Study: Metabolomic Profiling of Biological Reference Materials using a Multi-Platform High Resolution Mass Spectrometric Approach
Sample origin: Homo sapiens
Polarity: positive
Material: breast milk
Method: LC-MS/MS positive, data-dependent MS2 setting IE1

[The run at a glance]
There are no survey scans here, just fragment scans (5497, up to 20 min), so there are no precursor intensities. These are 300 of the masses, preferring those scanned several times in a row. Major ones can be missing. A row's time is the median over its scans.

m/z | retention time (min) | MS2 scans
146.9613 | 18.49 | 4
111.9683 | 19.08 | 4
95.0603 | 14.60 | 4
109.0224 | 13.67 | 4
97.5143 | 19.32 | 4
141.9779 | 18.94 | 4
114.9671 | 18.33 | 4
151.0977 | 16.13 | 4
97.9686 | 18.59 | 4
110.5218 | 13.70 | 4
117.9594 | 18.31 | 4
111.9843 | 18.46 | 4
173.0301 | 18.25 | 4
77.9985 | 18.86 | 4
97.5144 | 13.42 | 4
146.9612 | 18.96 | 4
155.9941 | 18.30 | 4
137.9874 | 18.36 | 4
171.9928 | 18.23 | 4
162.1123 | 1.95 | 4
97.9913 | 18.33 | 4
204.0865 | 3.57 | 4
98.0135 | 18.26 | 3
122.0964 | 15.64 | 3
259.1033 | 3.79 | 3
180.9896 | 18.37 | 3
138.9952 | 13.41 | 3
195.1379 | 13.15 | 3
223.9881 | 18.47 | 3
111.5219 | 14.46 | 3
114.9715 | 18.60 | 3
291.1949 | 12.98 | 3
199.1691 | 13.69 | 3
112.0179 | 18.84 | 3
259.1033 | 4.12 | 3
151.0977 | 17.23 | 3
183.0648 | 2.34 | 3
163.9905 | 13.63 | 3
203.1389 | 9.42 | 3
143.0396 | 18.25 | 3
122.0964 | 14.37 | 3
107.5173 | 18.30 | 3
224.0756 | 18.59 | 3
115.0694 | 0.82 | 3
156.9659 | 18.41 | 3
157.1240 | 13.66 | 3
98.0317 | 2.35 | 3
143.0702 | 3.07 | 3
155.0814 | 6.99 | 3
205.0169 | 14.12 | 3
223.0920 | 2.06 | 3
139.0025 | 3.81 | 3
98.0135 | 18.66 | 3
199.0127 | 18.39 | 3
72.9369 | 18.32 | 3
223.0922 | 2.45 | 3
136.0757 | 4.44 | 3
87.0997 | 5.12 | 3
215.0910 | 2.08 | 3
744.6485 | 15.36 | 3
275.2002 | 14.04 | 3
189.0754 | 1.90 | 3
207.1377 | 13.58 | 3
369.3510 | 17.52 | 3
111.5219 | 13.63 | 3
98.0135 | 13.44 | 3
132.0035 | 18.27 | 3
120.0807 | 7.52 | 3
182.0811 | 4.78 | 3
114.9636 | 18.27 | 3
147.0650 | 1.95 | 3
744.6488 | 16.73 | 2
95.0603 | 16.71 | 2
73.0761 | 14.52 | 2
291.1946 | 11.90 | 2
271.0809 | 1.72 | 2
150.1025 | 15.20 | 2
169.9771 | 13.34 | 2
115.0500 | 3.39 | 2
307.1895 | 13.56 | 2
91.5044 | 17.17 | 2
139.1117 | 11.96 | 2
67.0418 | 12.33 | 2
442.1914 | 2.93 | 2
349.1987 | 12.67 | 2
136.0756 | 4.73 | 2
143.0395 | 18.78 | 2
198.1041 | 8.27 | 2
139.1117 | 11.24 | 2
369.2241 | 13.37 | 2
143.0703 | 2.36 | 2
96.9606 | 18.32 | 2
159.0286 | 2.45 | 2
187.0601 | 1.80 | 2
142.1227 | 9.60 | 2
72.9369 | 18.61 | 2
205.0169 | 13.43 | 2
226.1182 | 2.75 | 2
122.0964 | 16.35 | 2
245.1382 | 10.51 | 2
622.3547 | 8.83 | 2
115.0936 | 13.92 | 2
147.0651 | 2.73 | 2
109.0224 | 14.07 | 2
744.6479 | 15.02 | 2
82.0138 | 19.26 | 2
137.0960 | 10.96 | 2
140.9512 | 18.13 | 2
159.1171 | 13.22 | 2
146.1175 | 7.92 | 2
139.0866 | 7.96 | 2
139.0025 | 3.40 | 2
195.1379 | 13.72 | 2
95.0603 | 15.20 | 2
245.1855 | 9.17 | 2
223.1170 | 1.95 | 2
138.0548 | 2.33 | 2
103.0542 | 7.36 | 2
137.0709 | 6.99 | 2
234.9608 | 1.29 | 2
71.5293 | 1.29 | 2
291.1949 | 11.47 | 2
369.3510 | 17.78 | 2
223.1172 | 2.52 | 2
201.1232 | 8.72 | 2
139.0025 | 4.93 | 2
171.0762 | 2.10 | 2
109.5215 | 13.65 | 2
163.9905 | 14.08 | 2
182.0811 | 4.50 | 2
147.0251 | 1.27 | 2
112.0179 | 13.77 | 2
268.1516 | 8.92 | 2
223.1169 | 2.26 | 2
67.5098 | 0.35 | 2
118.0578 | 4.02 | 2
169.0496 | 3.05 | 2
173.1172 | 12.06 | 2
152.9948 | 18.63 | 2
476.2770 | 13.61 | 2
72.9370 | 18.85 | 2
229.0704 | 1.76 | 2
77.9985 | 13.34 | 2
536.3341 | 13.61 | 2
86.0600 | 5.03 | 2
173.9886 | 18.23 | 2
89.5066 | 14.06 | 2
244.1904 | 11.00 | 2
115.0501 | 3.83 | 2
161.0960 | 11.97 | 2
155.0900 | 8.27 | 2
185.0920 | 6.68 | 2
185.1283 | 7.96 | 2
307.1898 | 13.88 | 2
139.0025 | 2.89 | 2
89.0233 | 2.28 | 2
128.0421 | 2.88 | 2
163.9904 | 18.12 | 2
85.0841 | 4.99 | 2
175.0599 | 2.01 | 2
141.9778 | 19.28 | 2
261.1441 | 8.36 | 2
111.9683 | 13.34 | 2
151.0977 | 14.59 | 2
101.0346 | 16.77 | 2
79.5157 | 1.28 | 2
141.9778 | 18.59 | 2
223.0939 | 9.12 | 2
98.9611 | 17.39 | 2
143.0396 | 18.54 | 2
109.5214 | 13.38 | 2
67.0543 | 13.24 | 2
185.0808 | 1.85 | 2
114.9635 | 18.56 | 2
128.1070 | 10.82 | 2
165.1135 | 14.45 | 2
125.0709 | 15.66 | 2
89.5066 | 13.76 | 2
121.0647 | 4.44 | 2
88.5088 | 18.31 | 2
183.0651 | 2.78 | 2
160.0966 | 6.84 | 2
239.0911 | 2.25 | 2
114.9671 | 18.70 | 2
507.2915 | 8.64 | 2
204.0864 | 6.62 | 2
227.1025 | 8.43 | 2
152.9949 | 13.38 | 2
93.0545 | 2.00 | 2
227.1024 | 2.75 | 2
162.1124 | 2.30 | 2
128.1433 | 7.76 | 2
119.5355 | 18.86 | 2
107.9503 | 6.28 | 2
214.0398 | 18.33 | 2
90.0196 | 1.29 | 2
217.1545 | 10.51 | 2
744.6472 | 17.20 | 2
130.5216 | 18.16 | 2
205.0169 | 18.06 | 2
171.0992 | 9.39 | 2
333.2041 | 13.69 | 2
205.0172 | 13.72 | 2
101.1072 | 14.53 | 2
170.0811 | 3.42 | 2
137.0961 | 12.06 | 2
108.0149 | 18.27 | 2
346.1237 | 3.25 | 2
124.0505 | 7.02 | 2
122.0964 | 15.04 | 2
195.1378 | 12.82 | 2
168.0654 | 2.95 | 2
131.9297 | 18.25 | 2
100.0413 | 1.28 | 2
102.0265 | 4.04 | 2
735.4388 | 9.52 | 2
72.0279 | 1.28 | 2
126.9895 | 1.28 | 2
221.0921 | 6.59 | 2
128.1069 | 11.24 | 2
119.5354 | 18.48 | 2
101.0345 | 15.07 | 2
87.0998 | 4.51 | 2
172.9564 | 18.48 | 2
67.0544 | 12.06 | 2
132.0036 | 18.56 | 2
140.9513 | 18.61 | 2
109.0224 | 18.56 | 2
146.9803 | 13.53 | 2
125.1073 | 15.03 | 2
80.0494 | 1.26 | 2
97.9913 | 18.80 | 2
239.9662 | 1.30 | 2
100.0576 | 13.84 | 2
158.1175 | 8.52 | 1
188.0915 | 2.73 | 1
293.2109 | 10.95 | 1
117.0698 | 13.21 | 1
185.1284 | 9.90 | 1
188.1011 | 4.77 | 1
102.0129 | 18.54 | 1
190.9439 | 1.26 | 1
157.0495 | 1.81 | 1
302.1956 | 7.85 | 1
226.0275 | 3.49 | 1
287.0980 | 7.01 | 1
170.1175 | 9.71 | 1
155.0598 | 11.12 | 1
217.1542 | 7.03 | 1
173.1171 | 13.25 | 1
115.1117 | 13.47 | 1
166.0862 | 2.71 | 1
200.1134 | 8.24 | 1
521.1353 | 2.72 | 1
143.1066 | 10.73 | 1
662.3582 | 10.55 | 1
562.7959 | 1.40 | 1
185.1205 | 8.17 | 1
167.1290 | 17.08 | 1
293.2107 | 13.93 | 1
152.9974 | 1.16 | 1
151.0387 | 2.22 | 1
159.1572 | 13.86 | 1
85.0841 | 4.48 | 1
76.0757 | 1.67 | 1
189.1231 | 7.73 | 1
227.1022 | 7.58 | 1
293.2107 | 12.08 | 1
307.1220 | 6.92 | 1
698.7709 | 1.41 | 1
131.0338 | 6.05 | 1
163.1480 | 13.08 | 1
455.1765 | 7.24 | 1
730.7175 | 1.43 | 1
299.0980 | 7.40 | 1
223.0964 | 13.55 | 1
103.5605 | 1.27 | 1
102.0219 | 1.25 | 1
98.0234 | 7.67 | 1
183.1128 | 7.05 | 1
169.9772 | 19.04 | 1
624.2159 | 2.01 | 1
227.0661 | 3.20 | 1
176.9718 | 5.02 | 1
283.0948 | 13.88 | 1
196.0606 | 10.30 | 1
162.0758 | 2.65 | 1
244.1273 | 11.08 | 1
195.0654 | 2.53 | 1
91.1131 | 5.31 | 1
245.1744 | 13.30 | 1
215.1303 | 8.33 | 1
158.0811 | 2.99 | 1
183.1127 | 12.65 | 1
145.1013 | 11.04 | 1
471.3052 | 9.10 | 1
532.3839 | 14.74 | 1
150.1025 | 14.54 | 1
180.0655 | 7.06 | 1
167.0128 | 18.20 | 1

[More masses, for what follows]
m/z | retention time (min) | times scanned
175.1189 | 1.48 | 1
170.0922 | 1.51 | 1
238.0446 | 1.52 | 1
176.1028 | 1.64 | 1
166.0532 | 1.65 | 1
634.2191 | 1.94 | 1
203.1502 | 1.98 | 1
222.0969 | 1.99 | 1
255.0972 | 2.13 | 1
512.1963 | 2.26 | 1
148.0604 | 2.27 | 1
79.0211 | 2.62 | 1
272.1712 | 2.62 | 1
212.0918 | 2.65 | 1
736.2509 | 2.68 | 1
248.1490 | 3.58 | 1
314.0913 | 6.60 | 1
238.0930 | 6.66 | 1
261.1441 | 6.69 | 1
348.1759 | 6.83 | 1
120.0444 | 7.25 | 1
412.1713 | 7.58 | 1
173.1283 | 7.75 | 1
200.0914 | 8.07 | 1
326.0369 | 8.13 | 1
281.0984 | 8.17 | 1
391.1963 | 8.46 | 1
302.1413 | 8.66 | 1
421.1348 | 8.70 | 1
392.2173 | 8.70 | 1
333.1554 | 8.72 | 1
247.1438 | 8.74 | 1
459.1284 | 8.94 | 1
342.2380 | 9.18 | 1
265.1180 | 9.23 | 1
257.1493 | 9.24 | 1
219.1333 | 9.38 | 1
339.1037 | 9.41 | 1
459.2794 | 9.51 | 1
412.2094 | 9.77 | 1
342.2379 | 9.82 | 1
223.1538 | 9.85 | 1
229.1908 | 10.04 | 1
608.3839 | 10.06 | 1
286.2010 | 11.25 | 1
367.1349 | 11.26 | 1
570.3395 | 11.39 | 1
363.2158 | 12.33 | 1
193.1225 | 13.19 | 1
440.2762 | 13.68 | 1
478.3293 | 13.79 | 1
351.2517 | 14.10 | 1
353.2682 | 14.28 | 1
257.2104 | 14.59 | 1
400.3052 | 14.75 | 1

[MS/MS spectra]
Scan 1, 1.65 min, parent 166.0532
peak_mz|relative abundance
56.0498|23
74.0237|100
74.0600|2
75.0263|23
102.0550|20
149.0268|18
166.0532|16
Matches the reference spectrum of Methionine sulfoxide. Formula C5H11NO3S, ion [M+H]+, structure CS(=O)CCC(N)C(=O)O. Compound class: Carboxylic acids and derivatives.
Peaks:
m/z 56.0498 C3H6N+
m/z 74.0237 C2H4NO2+
m/z 74.0600 C3H8NO+
m/z 102.0550 C4H8NO2+ from *CCC(N)C(=O)O
m/z 149.0268 C5H9O3S+
m/z 166.0532 C5H12NO3S+ (precursor)

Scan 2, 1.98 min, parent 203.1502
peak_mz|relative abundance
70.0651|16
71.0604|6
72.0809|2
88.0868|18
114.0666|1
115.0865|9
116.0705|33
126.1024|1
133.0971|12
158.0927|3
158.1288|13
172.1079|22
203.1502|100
C8H18N4O2, seen as [M+H]+. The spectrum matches Symmetric dimethylarginine, CN=C(NC)NCCCC(N)C(=O)O (MSI level 2). Ambiguous: N,N-dimethylarginine (CN(C)C(N)=NCCCC(N)C(=O)O) fits too. (Organic acids and derivatives / Carboxylic acids and derivatives).
Peaks:
m/z 70.0651 C4H8N+
m/z 71.0604 C3H7N2+
m/z 72.0809 C4H10N+
m/z 88.0868 C3H10N3+
m/z 115.0865 C5H11N2O+
m/z 116.0705 C5H10NO2+
m/z 126.1024 C6H12N3+
m/z 133.0971 C5H13N2O2+
m/z 158.1288 C7H16N3O+
m/z 172.1079 C7H14N3O2+
m/z 203.1502 C8H19N4O2+ (precursor)

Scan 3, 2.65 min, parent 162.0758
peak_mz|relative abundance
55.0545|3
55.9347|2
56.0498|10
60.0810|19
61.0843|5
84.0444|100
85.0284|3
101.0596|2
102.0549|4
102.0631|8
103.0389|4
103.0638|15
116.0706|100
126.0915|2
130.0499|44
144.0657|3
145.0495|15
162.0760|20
Level 2: Glutamic acid gamma methyl ester | C6H11NO4 | [M+H]+ | COC(=O)CCC(N)C(=O)O.
Peaks:
m/z 56.0498 C3H6N+
m/z 84.0444 C4H6NO+
m/z 85.0284 C4H5O2+
m/z 102.0549 C4H8NO2+ from *CCC(N)C(=O)O
m/z 103.0389 C4H7O3+
m/z 116.0706 C5H10NO2+
m/z 130.0499 C5H8NO3+
m/z 144.0657 C6H10NO3+
m/z 145.0495 C6H9O4+
m/z 162.0760 C6H12NO4+ (precursor)

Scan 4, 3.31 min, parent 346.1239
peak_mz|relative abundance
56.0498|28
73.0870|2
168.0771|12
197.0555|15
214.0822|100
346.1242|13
[M+H]+ of C13H19N3O8; best candidate, uncertain: 3-(3-amino-3-carboxypropyl)uridine, NC(CCn1c(=O)ccn(C2OC(CO)C(O)C2O)c1=O)C(=O)O. Estimated probability 0.66.
Structure candidates for C13H19N3O8 [M+H]+, most likely first:
3-(3-amino-3-carboxypropyl)uridine, NC(CCn1c(=O)ccn(C2OC(CO)C(O)C2O)c1=O)C(=O)O (0.66)
none of these (0.34)
Peaks:
m/z 56.0498 C3H6N+
m/z 168.0771 C7H10N3O2+
m/z 197.0555 C8H9N2O4+
m/z 214.0822 C8H12N3O4+
m/z 346.1242 C13H20N3O8+ (precursor)

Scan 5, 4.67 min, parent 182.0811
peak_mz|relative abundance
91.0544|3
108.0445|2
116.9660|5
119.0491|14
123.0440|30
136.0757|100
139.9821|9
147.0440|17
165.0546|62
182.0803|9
[M+H]+, C9H11NO3, NC(Cc1ccc(O)cc1)C(=O)O, Tyrosine [level 2]. Compound class: Carboxylic acids and derivatives.
Peaks:
m/z 91.0544 C7H7+
m/z 119.0491 C8H7O+
m/z 123.0440 C7H7O2+
m/z 136.0757 C8H10NO+
m/z 147.0440 C9H7O2+
m/z 165.0546 C9H9O3+
m/z 182.0803 C9H12NO3+ (precursor)

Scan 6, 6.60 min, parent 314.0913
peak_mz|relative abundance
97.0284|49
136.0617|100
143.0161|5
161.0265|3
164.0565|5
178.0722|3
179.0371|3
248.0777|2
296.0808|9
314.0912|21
[M+H]+ of 5'-Deoxy-5'-(methylsulfinyl)adenosine (C11H15N5O4S); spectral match. CS(=O)CC1OC(n2cnc3c(N)ncnc32)C(O)C1O. Compound class: 5'-deoxyribonucleosides.
Peaks:
m/z 97.0284 C5H5O2+
m/z 136.0617 C5H6N5+ protonated adenine
m/z 143.0161 C6H7O2S+
m/z 164.0565 C6H6N5O+
m/z 178.0722 C7H8N5O+
m/z 314.0912 C11H16N5O4S+ (precursor)

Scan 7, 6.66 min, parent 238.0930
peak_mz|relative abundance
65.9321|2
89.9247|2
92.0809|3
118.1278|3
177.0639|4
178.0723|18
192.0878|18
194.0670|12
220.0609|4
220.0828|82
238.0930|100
[M+H]+, C9H11N5O3, CC(O)C(O)c1cnc2[nH]c(N)nc(=O)c2n1, Biopterin [level 2]. Belongs to Pteridines and derivatives.
Peaks:
m/z 178.0723 C7H8N5O+
m/z 192.0878 C8H10N5O+
m/z 194.0670 C7H8N5O2+
m/z 220.0828 C9H10N5O2+
m/z 238.0930 C9H12N5O3+ (precursor)

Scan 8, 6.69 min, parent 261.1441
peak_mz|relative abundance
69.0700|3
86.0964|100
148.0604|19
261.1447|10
Likely Leu-Glu, CC(C)CC(N)C(=O)NC(CCC(=O)O)C(=O)O or a close isomer (C11H20N2O5, [M+H]+). Estimated probability 0.88. Likely class: Carboxylic acids and derivatives.
Peaks:
m/z 86.0964 C5H12N+
m/z 148.0604 C5H10NO4+
m/z 261.1447 C11H21N2O5+ (precursor)

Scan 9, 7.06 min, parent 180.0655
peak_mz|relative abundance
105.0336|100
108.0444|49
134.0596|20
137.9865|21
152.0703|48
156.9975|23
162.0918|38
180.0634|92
Likely Hippuric acid, O=C(O)CNC(=O)c1ccccc1 or a close isomer (C9H9NO3, [M+H]+). Estimated probability 0.72. Likely class: Benzene and substituted derivatives.
Structure candidates for C9H9NO3 [M+H]+, most likely first:
Hippuric acid, O=C(O)CNC(=O)c1ccccc1 (0.42)
none of these (0.58)
Peaks:
m/z 105.0336 C7H5O+
m/z 108.0444 C6H6NO+
m/z 134.0596 C8H8NO+
m/z 152.0703 C8H10NO2+
m/z 180.0634 C9H10NO3+ (precursor)

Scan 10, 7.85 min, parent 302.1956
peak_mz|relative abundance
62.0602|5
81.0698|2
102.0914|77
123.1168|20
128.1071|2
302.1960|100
[M+H]+ of C15H27NO5; best candidate, uncertain: CC1(C)CC(OC(=O)CCC(=O)O)CC(C)(C)N1CCO. Estimated probability 0.65.
Structure candidates for C15H27NO5 [M+H]+, most likely first:
CC1(C)CC(OC(=O)CCC(=O)O)CC(C)(C)N1CCO (0.65)
CC1(C)CC(O)CC(C)(C)N1CCOC(=O)CCC(=O)O (0.05)
CCON1C(C)(C)CC(OC(=O)CCC(=O)O)CC1(C)C (0.04)
CC(O)N1C(C)(C)CC(OC(=O)CCC(=O)O)CC1(C)C (0.03)
none of these (0.23)
Peaks:
m/z 62.0602 C2H8NO+
m/z 102.0914 C5H12NO+
m/z 123.1168 C9H15+
m/z 302.1960 C15H28NO5+ (precursor)

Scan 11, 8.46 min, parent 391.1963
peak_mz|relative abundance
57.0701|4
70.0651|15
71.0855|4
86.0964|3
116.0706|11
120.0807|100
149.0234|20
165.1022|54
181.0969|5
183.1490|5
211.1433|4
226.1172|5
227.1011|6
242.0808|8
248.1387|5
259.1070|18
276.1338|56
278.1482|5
[M+H]+ of C19H26N4O5; a weak lead is Phe-Gln-Pro, NC(=O)CCC(NC(=O)C(N)Cc1ccccc1)C(=O)N1CCCC1C(=O)O or something close to it. Estimated probability 0.65. Likely class: Carboxylic acids and derivatives.
Peaks:
m/z 57.0701 C4H9+
m/z 70.0651 C4H8N+
m/z 71.0855 C5H11+
m/z 116.0706 C5H10NO2+
m/z 120.0807 C8H10N+
m/z 149.0234 C8H5O3+
m/z 165.1022 C9H13N2O+
m/z 181.0969 C9H13N2O2+
m/z 183.1490 C10H19N2O+
m/z 211.1433 C11H19N2O2+
m/z 242.0808 C14H12NO3+
m/z 248.1387 C13H18N3O2+
m/z 259.1070 C14H15N2O3+
m/z 276.1338 C14H18N3O3+

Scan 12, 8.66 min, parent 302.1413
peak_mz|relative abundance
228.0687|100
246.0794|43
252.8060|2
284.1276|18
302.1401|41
Likely Sulfonterol, CC(C)(C)NCC(O)c1ccc(O)c(CS(C)(=O)=O)c1 or a close isomer (C14H23NO4S, [M+H]+). Estimated probability 0.70. Likely class: Benzene and substituted derivatives.
Structure candidates for C14H23NO4S [M+H]+, most likely first:
Sulfonterol, CC(C)(C)NCC(O)c1ccc(O)c(CS(C)(=O)=O)c1 (0.47)
CC(NC(C)(C)C)C(O)c1ccc(O)c(S(C)(=O)=O)c1 (in silico) (0.06)
none of these (0.47)
Peaks:
m/z 228.0687 C10H14NO3S+
m/z 246.0794 C10H16NO4S+
m/z 302.1401 C14H24NO4S+ (precursor)

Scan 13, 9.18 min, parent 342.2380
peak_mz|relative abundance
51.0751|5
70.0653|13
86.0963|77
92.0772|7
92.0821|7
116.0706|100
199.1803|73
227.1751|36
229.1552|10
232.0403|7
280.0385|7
[M+H]+ of C17H31N3O4; a weak lead is Ile-Ile-Pro, CCC(C)C(N)C(=O)NC(C(=O)N1CCCC1C(=O)O)C(C)CC or something close to it. Estimated probability 0.52. Likely class: Carboxylic acids and derivatives.
Structure candidates for C17H31N3O4 [M+H]+, most likely first:
Ile-Ile-Pro, CCC(C)C(N)C(=O)NC(C(=O)N1CCCC1C(=O)O)C(C)CC (0.25)
Ile-Leu-Pro, CCC(C)C(N)C(=O)NC(CC(C)C)C(=O)N1CCCC1C(=O)O (0.08)
Leu-Ile-Pro, CCC(C)C(NC(=O)C(N)CC(C)C)C(=O)N1CCCC1C(=O)O (0.05)
Leu-Leu-Pro, CC(C)CC(N)C(=O)NC(CC(C)C)C(=O)N1CCCC1C(=O)O (0.05)
none of these (0.57)
Peaks:
m/z 70.0653 C4H8N+
m/z 86.0963 C5H12N+
m/z 116.0706 C5H10NO2+
m/z 199.1803 C11H23N2O+
m/z 227.1751 C12H23N2O2+
m/z 229.1552 C11H21N2O3+

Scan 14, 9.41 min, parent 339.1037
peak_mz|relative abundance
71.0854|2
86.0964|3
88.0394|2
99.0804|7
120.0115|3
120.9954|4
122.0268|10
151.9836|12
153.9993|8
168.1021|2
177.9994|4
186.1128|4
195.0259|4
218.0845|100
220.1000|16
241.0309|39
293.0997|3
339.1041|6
[M+H]+ of C12H22N2O5S2; best candidate, uncertain: CCCCCC(=O)NC(CSSCC(N)C(=O)O)C(=O)O. Estimated probability 0.64. Likely class: Carboxylic acids and derivatives.
Structure candidates for C12H22N2O5S2 [M+H]+, most likely first:
CCCCCC(=O)NC(CSSCC(N)C(=O)O)C(=O)O (0.64)
none of these (0.36)
Peaks:
m/z 99.0804 C6H11O+
m/z 122.0268 C3H8NO2S+
m/z 151.9836 C3H6NO2S2+
m/z 153.9993 C3H8NO2S2+
m/z 186.1128 C9H16NO3+
m/z 195.0259 C5H11N2O2S2+
m/z 218.0845 C9H16NO3S+
m/z 220.1000 C9H18NO3S+
m/z 241.0309 C6H13N2O4S2+
m/z 339.1041 C12H23N2O5S2+ (precursor)

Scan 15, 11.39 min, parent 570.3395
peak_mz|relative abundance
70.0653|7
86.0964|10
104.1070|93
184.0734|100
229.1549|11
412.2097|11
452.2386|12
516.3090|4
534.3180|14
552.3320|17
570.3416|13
Tentatively the lipid LPC 18:1;O3 (C26H52NO10P, [M+H]+). Estimated probability 0.94.
Peaks:
m/z 70.0653 C4H8N+
m/z 86.0964 C5H12N+
m/z 104.1070 C5H14NO+
m/z 184.0734 C5H15NO4P+
m/z 412.2097 C17H35NO8P+
m/z 534.3180 C26H49NO8P+
m/z 570.3416 C26H53NO10P+ (precursor)

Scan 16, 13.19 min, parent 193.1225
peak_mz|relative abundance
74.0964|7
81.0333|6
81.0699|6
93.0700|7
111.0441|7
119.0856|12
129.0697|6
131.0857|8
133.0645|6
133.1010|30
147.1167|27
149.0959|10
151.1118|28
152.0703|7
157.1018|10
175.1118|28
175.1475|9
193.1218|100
[M+H-H2O]+ of C12H18O3; best candidate, uncertain: Jasmonic acid, CCC=CCC1C(=O)CCC1CC(=O)O. Estimated probability 0.56.
Structure candidates for C12H18O3 [M+H-H2O]+, most likely first:
Jasmonic acid, CCC=CCC1C(=O)CCC1CC(=O)O (0.56)
none of these (0.44)
Peaks:
m/z 81.0333 C5H5O+
m/z 81.0699 C6H9+
m/z 93.0700 C7H9+
m/z 111.0441 C6H7O2+
m/z 119.0856 C9H11+
m/z 129.0697 C10H9+
m/z 131.0857 C10H11+
m/z 133.0645 C9H9O+
m/z 133.1010 C10H13+
m/z 147.1167 C11H15+
m/z 149.0959 C10H13O+
m/z 151.1118 C10H15O+
m/z 157.1018 C12H13+
m/z 175.1118 C12H15O+
m/z 193.1218 C12H17O2+ (precursor)

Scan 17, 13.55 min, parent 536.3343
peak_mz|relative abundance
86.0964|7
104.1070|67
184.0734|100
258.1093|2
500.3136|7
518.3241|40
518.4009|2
Tentatively the lipid LPC 18:2;O (C26H50NO8P, [M+H]+). Estimated probability 0.95.
Peaks:
m/z 86.0964 C5H12N+
m/z 104.1070 C5H14NO+
m/z 184.0734 C5H15NO4P+
m/z 500.3136 C26H47NO6P+
m/z 518.3241 C26H49NO7P+

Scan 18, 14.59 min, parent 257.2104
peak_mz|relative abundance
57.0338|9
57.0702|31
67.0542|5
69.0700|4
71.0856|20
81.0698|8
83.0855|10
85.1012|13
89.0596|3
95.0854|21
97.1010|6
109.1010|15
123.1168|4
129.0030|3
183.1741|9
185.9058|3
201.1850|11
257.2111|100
C15H30O4, seen as [M+H-H2O]+: MG 12:0. (monoacylglycerol).
Peaks:
m/z 57.0338 C3H5O+
m/z 57.0702 C4H9+
m/z 67.0542 C5H7+
m/z 69.0700 C5H9+
m/z 71.0856 C5H11+
m/z 81.0698 C6H9+
m/z 83.0855 C6H11+
m/z 85.1012 C6H13+
m/z 95.0854 C7H11+
m/z 97.1010 C7H13+
m/z 109.1010 C8H13+
m/z 123.1168 C9H15+
m/z 183.1741 C12H23O+
m/z 201.1850 C12H25O2+
m/z 257.2111 C15H29O3+ (precursor)

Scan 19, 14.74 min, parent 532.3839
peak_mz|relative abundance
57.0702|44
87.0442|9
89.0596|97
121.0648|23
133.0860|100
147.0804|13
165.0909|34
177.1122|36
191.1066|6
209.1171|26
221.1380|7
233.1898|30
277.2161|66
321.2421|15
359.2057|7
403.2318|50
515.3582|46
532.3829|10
[M+NH4]+ of C28H50O8, probably CC(C)(C)CC(C)(C)c1ccc(OCCOCCOCCOCCOCCOCCOCCO)cc1. Estimated probability 0.79. Likely class: Benzene and substituted derivatives.
Structure candidates for C28H50O8 [M+NH4]+, most likely first:
CC(C)(C)CC(C)(C)c1ccc(OCCOCCOCCOCCOCCOCCOCCO)cc1 (0.79)
none of these (0.21)
Peaks:
m/z 57.0702 C4H9+ from *C(C)(C)C
m/z 87.0442 C4H7O2+
m/z 121.0648 C8H9O+
m/z 147.0804 C10H11O+
m/z 165.0909 C10H13O2+
m/z 191.1066 C12H15O2+
m/z 209.1171 C12H17O3+
m/z 233.1898 C16H25O+ from *CCOc1ccc(C(C)(C)CC(C)(C)C)cc1
m/z 277.2161 C18H29O2+ from *CCOCCOc1ccc(C(C)(C)CC(C)(C)C)cc1
m/z 359.2057 C18H31O7+
m/z 403.2318 C20H35O8+ from *c1ccc(OCCOCCOCCOCCOCCOCCOCCO)cc1
m/z 515.3582 C28H51O8+
m/z 532.3829 C28H54NO8+ (precursor)

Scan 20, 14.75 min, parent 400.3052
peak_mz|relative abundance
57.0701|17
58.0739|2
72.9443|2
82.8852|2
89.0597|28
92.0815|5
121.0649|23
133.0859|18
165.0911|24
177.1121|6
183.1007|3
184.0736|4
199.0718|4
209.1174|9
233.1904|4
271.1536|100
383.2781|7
[M+NH4]+ of C22H38O5, probably Triton X-45(n=4), CC(C)(C)CC(C)(C)c1ccc(OCCOCCOCCOCCO)cc1. Estimated probability 0.79. Likely class: Benzene and substituted derivatives.
Structure candidates for C22H38O5 [M+NH4]+, most likely first:
Triton X-45(n=4), CC(C)(C)CC(C)(C)c1ccc(OCCOCCOCCOCCO)cc1 (0.79)
none of these (0.21)
Peaks:
m/z 57.0701 C4H9+ from *C(C)(C)C
m/z 121.0649 C8H9O+
m/z 165.0911 C10H13O2+
m/z 209.1174 C12H17O3+
m/z 271.1536 C14H23O5+ from *c1ccc(OCCOCCOCCOCCO)cc1
m/z 383.2781 C22H39O5+

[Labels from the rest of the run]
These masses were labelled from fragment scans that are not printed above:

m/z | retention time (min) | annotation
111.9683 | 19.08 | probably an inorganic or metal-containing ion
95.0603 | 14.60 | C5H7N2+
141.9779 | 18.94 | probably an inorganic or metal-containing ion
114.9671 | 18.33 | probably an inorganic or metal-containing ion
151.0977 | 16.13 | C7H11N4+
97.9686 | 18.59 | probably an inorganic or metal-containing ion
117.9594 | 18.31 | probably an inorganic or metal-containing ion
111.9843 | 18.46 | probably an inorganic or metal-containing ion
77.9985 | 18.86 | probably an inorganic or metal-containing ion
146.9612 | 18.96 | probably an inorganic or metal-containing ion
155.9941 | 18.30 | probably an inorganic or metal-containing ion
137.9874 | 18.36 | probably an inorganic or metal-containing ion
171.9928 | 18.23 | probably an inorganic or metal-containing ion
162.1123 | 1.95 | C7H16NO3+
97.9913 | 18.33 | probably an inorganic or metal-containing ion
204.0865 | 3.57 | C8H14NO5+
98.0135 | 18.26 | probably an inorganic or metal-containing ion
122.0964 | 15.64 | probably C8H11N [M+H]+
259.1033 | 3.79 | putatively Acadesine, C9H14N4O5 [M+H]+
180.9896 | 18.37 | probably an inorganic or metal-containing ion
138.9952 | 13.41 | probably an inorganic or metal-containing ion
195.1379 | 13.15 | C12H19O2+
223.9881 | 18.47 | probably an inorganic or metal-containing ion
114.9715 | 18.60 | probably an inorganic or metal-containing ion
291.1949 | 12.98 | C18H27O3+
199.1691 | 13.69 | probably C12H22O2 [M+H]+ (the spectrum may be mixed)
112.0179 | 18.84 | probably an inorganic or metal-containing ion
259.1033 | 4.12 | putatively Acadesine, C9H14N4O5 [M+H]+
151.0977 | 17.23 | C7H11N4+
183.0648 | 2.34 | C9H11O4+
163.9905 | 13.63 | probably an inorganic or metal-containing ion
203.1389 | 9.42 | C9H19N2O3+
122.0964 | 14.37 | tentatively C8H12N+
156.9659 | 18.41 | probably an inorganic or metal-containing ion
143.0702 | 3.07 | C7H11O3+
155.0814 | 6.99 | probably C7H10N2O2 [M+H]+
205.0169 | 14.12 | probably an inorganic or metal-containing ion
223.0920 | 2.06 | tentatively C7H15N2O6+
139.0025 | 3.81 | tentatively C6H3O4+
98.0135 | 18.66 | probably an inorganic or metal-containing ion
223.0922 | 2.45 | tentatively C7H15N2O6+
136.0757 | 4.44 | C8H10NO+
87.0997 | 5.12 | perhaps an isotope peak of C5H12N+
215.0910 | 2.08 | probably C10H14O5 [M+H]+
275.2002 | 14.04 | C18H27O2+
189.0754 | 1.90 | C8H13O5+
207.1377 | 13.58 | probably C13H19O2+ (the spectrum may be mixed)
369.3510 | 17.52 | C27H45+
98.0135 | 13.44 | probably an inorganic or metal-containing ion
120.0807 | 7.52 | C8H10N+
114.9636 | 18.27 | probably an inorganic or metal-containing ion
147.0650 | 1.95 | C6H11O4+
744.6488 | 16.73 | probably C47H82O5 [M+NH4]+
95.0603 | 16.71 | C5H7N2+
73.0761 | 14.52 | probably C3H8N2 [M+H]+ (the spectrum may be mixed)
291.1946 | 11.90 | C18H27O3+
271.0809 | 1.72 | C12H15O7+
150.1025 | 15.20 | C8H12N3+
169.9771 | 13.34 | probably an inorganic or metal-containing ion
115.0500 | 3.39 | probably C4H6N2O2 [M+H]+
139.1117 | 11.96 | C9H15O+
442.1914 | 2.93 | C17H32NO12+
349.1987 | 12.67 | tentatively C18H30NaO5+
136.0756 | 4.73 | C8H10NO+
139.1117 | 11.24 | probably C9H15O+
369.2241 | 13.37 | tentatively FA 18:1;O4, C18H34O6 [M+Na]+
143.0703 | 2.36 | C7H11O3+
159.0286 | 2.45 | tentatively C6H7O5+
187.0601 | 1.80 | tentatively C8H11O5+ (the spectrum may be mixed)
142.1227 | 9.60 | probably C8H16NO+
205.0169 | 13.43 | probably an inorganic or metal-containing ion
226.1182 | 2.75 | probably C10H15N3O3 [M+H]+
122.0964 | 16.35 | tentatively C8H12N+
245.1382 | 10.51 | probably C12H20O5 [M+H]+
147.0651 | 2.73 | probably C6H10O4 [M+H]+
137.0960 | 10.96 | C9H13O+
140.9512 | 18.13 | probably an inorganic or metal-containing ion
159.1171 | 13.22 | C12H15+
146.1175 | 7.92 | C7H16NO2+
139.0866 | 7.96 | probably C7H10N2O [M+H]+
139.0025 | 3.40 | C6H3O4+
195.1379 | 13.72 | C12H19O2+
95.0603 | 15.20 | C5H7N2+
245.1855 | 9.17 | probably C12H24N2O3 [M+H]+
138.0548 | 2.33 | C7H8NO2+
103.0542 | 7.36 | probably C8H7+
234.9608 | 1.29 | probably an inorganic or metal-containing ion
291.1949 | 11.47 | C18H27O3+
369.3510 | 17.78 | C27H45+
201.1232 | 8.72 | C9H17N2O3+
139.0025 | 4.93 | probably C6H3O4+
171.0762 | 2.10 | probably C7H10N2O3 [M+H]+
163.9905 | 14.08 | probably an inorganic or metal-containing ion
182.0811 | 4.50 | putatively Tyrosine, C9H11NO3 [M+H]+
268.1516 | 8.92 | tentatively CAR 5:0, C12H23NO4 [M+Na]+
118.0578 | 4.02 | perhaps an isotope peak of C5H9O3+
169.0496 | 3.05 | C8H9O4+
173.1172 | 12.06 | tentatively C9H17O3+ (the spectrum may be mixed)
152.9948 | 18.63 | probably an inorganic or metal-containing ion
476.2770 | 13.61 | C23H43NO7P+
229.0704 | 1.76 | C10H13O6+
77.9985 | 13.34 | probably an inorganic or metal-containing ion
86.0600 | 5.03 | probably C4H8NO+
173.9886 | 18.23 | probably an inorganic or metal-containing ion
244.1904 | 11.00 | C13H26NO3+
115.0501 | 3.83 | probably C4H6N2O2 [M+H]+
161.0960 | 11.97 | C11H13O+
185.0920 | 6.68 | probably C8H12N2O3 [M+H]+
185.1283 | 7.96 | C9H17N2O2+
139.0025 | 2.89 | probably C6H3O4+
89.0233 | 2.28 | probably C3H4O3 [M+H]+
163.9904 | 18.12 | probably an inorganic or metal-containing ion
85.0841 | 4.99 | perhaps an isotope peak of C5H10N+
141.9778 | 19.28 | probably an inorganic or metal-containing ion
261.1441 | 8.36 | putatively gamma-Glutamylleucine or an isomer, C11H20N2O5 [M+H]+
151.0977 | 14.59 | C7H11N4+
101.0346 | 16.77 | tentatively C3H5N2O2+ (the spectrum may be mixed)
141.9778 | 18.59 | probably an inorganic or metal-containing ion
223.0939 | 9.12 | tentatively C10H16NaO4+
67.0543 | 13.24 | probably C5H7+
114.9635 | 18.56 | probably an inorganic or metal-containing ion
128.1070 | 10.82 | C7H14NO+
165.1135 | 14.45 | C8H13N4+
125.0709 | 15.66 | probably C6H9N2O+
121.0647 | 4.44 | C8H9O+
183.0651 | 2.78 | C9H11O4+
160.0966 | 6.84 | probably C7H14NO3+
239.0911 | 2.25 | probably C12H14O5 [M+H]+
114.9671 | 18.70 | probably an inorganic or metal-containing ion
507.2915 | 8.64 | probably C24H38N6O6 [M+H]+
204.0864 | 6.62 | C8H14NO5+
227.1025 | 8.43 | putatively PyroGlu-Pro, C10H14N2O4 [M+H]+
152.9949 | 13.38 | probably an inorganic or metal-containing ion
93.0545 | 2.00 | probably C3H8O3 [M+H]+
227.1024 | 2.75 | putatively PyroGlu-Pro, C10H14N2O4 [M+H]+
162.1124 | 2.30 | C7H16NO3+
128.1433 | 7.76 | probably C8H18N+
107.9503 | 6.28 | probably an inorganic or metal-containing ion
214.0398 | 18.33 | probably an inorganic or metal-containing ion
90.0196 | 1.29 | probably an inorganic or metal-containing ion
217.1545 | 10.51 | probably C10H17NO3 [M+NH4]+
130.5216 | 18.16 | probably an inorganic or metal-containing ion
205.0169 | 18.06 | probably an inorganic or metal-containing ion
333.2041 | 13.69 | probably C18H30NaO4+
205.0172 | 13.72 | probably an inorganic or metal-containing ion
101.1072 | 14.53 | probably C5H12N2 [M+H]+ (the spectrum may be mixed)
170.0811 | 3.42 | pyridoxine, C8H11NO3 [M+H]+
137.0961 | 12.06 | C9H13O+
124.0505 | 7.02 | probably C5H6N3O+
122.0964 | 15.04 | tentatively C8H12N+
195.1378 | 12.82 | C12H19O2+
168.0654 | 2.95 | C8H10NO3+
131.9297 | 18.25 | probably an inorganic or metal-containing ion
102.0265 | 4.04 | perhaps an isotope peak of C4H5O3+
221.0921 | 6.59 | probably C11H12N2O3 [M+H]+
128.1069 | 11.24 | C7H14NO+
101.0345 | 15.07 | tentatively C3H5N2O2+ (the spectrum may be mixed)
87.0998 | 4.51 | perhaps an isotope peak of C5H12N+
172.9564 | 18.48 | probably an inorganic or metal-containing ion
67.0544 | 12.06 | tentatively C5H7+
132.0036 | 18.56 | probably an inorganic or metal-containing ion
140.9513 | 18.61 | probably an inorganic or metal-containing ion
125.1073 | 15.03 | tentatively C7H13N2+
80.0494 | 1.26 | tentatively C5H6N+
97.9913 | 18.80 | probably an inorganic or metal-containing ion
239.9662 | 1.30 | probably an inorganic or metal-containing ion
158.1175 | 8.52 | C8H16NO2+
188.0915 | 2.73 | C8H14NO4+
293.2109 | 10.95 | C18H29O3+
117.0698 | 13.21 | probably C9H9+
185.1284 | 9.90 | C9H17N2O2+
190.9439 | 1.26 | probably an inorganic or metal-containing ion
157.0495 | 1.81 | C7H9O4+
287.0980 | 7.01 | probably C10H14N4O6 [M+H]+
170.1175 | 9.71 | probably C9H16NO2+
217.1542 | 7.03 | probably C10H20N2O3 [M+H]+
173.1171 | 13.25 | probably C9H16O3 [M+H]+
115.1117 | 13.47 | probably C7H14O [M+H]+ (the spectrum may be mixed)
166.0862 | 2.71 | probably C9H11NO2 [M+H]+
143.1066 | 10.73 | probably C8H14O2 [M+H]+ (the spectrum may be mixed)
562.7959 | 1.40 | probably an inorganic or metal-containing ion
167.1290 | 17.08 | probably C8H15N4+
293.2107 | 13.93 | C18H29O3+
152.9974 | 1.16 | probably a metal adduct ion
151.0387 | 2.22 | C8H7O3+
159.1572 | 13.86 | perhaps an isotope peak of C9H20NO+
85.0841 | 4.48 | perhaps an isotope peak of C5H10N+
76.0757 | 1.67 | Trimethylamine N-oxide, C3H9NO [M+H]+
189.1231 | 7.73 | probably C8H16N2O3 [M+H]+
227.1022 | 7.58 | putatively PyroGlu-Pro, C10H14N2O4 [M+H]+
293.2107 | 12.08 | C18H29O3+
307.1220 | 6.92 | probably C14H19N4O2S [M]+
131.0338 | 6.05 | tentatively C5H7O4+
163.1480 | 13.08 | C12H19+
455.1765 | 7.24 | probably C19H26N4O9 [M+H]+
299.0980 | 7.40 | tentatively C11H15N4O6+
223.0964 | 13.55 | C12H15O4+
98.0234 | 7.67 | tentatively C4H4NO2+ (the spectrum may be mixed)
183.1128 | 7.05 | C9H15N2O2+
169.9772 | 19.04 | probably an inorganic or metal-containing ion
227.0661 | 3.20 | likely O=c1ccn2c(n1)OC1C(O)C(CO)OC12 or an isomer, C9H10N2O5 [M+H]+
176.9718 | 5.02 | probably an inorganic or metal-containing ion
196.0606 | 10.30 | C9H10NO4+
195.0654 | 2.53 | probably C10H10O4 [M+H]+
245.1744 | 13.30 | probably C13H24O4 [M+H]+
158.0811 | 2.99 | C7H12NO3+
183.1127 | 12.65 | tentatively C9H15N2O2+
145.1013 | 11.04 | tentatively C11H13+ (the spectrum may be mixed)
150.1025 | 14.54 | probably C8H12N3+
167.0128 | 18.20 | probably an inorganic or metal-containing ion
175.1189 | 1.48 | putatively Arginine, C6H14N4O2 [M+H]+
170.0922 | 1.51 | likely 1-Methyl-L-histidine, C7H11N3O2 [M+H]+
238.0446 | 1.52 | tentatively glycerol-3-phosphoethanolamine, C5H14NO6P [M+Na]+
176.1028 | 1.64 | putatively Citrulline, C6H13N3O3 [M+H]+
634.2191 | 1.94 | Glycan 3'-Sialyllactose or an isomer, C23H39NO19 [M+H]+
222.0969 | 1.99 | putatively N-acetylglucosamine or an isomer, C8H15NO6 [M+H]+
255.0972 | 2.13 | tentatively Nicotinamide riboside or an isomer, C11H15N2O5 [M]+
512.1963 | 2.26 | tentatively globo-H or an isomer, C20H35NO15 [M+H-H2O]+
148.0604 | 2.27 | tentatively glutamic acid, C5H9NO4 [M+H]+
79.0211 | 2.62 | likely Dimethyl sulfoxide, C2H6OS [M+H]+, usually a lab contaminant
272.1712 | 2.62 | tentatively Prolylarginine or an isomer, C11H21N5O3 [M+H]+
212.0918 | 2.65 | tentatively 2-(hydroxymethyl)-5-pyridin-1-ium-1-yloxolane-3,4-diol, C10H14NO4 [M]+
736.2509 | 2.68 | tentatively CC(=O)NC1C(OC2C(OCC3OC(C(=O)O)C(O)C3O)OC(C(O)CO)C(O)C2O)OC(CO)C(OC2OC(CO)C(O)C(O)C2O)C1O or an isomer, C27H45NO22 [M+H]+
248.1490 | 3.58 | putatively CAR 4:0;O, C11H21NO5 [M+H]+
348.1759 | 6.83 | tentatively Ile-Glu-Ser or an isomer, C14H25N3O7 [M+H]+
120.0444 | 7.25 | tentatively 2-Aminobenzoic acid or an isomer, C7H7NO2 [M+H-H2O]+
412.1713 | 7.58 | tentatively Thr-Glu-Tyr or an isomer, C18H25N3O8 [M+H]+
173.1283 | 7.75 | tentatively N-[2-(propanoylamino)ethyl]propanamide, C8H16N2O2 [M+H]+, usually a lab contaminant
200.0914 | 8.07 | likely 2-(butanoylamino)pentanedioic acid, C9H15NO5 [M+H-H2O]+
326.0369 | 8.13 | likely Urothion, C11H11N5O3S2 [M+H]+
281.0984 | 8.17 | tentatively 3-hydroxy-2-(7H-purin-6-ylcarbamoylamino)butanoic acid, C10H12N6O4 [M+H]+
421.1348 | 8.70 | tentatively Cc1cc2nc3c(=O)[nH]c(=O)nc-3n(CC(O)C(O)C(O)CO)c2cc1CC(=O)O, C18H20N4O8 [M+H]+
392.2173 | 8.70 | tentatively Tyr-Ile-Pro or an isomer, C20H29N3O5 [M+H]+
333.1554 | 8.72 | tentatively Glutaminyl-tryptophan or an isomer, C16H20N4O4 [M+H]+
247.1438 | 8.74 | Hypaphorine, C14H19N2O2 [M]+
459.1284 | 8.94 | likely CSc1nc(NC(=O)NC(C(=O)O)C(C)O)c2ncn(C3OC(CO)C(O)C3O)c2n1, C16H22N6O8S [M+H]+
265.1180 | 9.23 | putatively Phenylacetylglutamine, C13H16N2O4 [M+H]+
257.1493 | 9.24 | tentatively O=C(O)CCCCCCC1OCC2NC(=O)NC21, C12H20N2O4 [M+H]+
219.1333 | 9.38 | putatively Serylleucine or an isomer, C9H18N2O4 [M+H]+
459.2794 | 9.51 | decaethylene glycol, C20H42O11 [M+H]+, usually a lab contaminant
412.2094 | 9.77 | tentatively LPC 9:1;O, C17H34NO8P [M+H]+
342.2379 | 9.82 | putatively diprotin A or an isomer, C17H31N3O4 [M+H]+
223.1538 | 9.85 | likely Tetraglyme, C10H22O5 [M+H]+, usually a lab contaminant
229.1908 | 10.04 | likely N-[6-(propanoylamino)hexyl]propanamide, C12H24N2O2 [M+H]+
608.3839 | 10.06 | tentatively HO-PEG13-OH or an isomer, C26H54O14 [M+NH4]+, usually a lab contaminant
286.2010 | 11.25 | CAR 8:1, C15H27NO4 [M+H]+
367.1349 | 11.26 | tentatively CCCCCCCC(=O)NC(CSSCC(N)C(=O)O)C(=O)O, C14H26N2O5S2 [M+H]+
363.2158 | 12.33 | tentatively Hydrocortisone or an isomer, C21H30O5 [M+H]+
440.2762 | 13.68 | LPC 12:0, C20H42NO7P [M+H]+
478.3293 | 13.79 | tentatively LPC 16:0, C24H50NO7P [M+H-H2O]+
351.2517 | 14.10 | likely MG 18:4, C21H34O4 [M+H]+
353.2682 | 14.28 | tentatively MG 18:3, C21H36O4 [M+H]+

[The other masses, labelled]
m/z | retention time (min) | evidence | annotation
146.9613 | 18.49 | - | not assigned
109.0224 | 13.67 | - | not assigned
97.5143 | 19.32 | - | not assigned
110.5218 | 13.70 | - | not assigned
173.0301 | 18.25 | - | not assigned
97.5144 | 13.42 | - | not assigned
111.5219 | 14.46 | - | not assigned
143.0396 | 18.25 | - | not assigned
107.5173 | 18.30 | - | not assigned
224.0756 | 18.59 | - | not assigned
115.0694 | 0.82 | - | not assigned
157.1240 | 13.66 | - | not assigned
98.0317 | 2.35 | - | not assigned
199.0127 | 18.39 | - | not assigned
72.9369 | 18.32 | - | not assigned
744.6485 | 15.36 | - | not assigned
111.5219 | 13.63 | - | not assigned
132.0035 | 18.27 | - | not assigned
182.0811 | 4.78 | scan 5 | putatively Tyrosine, C9H11NO3 [M+H]+
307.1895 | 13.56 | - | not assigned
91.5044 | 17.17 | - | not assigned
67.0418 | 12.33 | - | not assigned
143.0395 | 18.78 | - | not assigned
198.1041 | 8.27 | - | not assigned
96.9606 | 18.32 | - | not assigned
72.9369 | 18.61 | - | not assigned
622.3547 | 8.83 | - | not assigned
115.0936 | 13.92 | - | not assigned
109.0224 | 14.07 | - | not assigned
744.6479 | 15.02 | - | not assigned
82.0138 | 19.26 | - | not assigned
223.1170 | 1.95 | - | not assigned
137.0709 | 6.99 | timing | probably [M+H-H2O]+ of the molecule that gives 155.0814 (C7H10N2O2)
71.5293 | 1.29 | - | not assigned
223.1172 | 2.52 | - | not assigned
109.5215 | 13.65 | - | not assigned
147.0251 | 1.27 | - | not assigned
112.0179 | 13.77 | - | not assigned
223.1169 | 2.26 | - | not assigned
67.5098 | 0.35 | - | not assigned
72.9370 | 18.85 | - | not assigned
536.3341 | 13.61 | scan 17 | tentatively LPC 18:2;O, C26H50NO8P [M+H]+
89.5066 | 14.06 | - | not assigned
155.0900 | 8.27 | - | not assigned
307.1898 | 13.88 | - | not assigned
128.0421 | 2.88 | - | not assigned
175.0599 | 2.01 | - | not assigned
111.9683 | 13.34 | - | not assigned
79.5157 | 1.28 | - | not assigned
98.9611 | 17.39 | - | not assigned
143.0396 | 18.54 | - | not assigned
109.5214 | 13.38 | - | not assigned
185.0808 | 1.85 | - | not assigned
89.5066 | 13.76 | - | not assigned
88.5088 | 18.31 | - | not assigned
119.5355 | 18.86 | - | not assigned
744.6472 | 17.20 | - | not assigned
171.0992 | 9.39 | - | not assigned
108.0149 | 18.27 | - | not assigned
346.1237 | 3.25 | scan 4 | tentatively 3-(3-amino-3-carboxypropyl)uridine, C13H19N3O8 [M+H]+
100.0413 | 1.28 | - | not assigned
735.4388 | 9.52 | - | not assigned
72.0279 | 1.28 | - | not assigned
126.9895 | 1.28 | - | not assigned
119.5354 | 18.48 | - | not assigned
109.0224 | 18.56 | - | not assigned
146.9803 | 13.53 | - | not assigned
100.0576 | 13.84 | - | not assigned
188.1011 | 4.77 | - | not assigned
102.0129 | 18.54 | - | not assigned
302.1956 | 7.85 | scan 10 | tentatively CC1(C)CC(OC(=O)CCC(=O)O)CC(C)(C)N1CCO, C15H27NO5 [M+H]+, usually a lab contaminant
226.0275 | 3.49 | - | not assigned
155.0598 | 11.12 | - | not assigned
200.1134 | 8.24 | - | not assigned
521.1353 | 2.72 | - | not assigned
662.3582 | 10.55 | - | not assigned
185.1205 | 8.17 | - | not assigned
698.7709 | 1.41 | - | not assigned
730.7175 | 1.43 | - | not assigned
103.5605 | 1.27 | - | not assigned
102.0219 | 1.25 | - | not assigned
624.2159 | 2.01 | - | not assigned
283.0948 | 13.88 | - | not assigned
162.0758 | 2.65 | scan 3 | putatively Glutamic acid gamma methyl ester, C6H11NO4 [M+H]+
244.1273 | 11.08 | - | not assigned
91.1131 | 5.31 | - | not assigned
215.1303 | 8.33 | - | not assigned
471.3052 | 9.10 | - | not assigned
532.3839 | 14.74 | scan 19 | likely CC(C)(C)CC(C)(C)c1ccc(OCCOCCOCCOCCOCCOCCOCCO)cc1, C28H50O8 [M+NH4]+, usually a lab contaminant
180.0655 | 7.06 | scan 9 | likely Hippuric acid or an isomer, C9H9NO3 [M+H]+
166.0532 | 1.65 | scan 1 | putatively Methionine sulfoxide, C5H11NO3S [M+H]+
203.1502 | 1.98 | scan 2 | putatively Symmetric dimethylarginine or an isomer, C8H18N4O2 [M+H]+
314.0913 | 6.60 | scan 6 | putatively 5'-Deoxy-5'-(methylsulfinyl)adenosine, C11H15N5O4S [M+H]+
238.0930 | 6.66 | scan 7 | putatively Biopterin, C9H11N5O3 [M+H]+
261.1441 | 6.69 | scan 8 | likely Leu-Glu or an isomer, C11H20N2O5 [M+H]+
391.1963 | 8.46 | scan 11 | tentatively Phe-Gln-Pro or an isomer, C19H26N4O5 [M+H]+
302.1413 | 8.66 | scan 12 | likely Sulfonterol or an isomer, C14H23NO4S [M+H]+
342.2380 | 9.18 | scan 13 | tentatively Ile-Ile-Pro or an isomer, C17H31N3O4 [M+H]+
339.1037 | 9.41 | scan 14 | tentatively CCCCCC(=O)NC(CSSCC(N)C(=O)O)C(=O)O, C12H22N2O5S2 [M+H]+
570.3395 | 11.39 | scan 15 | tentatively LPC 18:1;O3, C26H52NO10P [M+H]+
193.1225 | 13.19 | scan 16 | tentatively Jasmonic acid, C12H18O3 [M+H-H2O]+
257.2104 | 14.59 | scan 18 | putatively MG 12:0, C15H30O4 [M+H-H2O]+
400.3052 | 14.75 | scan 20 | likely Triton X-45(n=4), C22H38O5 [M+NH4]+, usually a lab contaminant

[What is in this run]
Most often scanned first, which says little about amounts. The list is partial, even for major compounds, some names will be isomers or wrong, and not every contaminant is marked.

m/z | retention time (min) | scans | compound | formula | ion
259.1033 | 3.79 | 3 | putatively Acadesine | C9H14N4O5 | [M+H]+
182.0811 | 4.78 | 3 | putatively Tyrosine | C9H11NO3 | [M+H]+
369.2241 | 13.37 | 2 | tentatively FA 18:1;O4 | C18H34O6 | [M+Na]+
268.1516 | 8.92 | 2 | tentatively CAR 5:0 | C12H23NO4 | [M+Na]+
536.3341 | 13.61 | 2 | tentatively LPC 18:2;O | C26H50NO8P | [M+H]+
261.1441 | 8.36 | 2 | putatively gamma-Glutamylleucine or an isomer | C11H20N2O5 | [M+H]+
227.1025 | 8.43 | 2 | putatively PyroGlu-Pro | C10H14N2O4 | [M+H]+
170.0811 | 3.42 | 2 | pyridoxine | C8H11NO3 | [M+H]+
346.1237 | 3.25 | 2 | tentatively 3-(3-amino-3-carboxypropyl)uridine | C13H19N3O8 | [M+H]+
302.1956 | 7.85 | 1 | tentatively CC1(C)CC(OC(=O)CCC(=O)O)CC(C)(C)N1CCO, usually a lab contaminant | C15H27NO5 | [M+H]+
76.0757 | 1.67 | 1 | Trimethylamine N-oxide | C3H9NO | [M+H]+
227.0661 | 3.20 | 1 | likely O=c1ccn2c(n1)OC1C(O)C(CO)OC12 or an isomer | C9H10N2O5 | [M+H]+
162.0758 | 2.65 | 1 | putatively Glutamic acid gamma methyl ester | C6H11NO4 | [M+H]+
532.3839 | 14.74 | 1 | likely CC(C)(C)CC(C)(C)c1ccc(OCCOCCOCCOCCOCCOCCOCCO)cc1, usually a lab contaminant | C28H50O8 | [M+NH4]+
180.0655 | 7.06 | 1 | likely Hippuric acid or an isomer | C9H9NO3 | [M+H]+
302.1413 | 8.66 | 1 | likely Sulfonterol or an isomer | C14H23NO4S | [M+H]+
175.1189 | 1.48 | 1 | putatively Arginine | C6H14N4O2 | [M+H]+
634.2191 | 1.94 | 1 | Glycan 3'-Sialyllactose or an isomer | C23H39NO19 | [M+H]+
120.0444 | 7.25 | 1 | tentatively 2-Aminobenzoic acid or an isomer | C7H7NO2 | [M+H-H2O]+
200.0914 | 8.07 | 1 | likely 2-(butanoylamino)pentanedioic acid | C9H15NO5 | [M+H-H2O]+
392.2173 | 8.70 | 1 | tentatively Tyr-Ile-Pro or an isomer | C20H29N3O5 | [M+H]+
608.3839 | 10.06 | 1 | tentatively HO-PEG13-OH or an isomer, usually a lab contaminant | C26H54O14 | [M+NH4]+
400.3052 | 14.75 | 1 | likely Triton X-45(n=4), usually a lab contaminant | C22H38O5 | [M+NH4]+
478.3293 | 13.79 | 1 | tentatively LPC 16:0 | C24H50NO7P | [M+H-H2O]+
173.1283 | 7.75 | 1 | tentatively N-[2-(propanoylamino)ethyl]propanamide, usually a lab contaminant | C8H16N2O2 | [M+H]+
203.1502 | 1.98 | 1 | putatively Symmetric dimethylarginine or an isomer | C8H18N4O2 | [M+H]+
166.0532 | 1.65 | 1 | putatively Methionine sulfoxide | C5H11NO3S | [M+H]+
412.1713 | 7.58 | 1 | tentatively Thr-Glu-Tyr or an isomer | C18H25N3O8 | [M+H]+
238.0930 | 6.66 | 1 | putatively Biopterin | C9H11N5O3 | [M+H]+
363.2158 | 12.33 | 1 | tentatively Hydrocortisone or an isomer | C21H30O5 | [M+H]+
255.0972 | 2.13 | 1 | tentatively Nicotinamide riboside or an isomer | C11H15N2O5 | [M]+
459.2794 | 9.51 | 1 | decaethylene glycol, usually a lab contaminant | C20H42O11 | [M+H]+
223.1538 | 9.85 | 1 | likely Tetraglyme, usually a lab contaminant | C10H22O5 | [M+H]+
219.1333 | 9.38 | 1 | putatively Serylleucine or an isomer | C9H18N2O4 | [M+H]+
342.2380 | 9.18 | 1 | tentatively Ile-Ile-Pro or an isomer | C17H31N3O4 | [M+H]+
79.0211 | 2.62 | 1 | likely Dimethyl sulfoxide, usually a lab contaminant | C2H6OS | [M+H]+
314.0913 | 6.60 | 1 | putatively 5'-Deoxy-5'-(methylsulfinyl)adenosine | C11H15N5O4S | [M+H]+
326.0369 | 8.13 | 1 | likely Urothion | C11H11N5O3S2 | [M+H]+
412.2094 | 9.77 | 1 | tentatively LPC 9:1;O | C17H34NO8P | [M+H]+
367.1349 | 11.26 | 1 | tentatively CCCCCCCC(=O)NC(CSSCC(N)C(=O)O)C(=O)O | C14H26N2O5S2 | [M+H]+
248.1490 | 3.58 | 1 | putatively CAR 4:0;O | C11H21NO5 | [M+H]+
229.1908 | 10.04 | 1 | likely N-[6-(propanoylamino)hexyl]propanamide | C12H24N2O2 | [M+H]+
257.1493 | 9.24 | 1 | tentatively O=C(O)CCCCCCC1OCC2NC(=O)NC21 | C12H20N2O4 | [M+H]+
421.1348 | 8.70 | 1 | tentatively Cc1cc2nc3c(=O)[nH]c(=O)nc-3n(CC(O)C(O)C(O)CO)c2cc1CC(=O)O | C18H20N4O8 | [M+H]+
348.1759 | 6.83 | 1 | tentatively Ile-Glu-Ser or an isomer | C14H25N3O7 | [M+H]+
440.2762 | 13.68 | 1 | LPC 12:0 | C20H42NO7P | [M+H]+
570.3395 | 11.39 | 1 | tentatively LPC 18:1;O3 | C26H52NO10P | [M+H]+
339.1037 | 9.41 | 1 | tentatively CCCCCC(=O)NC(CSSCC(N)C(=O)O)C(=O)O | C12H22N2O5S2 | [M+H]+
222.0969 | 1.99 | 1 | putatively N-acetylglucosamine or an isomer | C8H15NO6 | [M+H]+
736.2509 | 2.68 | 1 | tentatively CC(=O)NC1C(OC2C(OCC3OC(C(=O)O)C(O)C3O)OC(C(O)CO)C(O)C2O)OC(CO)C(OC2OC(CO)C(O)C(O)C2O)C1O or an isomer | C27H45NO22 | [M+H]+
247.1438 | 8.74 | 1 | Hypaphorine | C14H19N2O2 | [M]+
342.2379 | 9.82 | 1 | putatively diprotin A or an isomer | C17H31N3O4 | [M+H]+
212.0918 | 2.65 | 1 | tentatively 2-(hydroxymethyl)-5-pyridin-1-ium-1-yloxolane-3,4-diol | C10H14NO4 | [M]+
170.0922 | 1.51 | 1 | likely 1-Methyl-L-histidine | C7H11N3O2 | [M+H]+
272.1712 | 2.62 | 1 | tentatively Prolylarginine or an isomer | C11H21N5O3 | [M+H]+
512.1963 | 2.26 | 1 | tentatively globo-H or an isomer | C20H35NO15 | [M+H-H2O]+
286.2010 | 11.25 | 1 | CAR 8:1 | C15H27NO4 | [M+H]+
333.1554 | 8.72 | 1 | tentatively Glutaminyl-tryptophan or an isomer | C16H20N4O4 | [M+H]+
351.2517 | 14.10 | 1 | likely MG 18:4 | C21H34O4 | [M+H]+
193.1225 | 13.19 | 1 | tentatively Jasmonic acid | C12H18O3 | [M+H-H2O]+
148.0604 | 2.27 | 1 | tentatively glutamic acid | C5H9NO4 | [M+H]+
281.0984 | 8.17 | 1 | tentatively 3-hydroxy-2-(7H-purin-6-ylcarbamoylamino)butanoic acid | C10H12N6O4 | [M+H]+
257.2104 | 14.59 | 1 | putatively MG 12:0 | C15H30O4 | [M+H-H2O]+
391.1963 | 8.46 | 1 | tentatively Phe-Gln-Pro or an isomer | C19H26N4O5 | [M+H]+
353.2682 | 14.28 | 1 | tentatively MG 18:3 | C21H36O4 | [M+H]+
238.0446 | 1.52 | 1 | tentatively glycerol-3-phosphoethanolamine | C5H14NO6P | [M+Na]+
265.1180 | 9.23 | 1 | putatively Phenylacetylglutamine | C13H16N2O4 | [M+H]+
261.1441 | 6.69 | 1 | likely Leu-Glu or an isomer | C11H20N2O5 | [M+H]+
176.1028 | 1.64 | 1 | putatively Citrulline | C6H13N3O3 | [M+H]+
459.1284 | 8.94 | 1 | likely CSc1nc(NC(=O)NC(C(=O)O)C(C)O)c2ncn(C3OC(CO)C(O)C3O)c2n1 | C16H22N6O8S | [M+H]+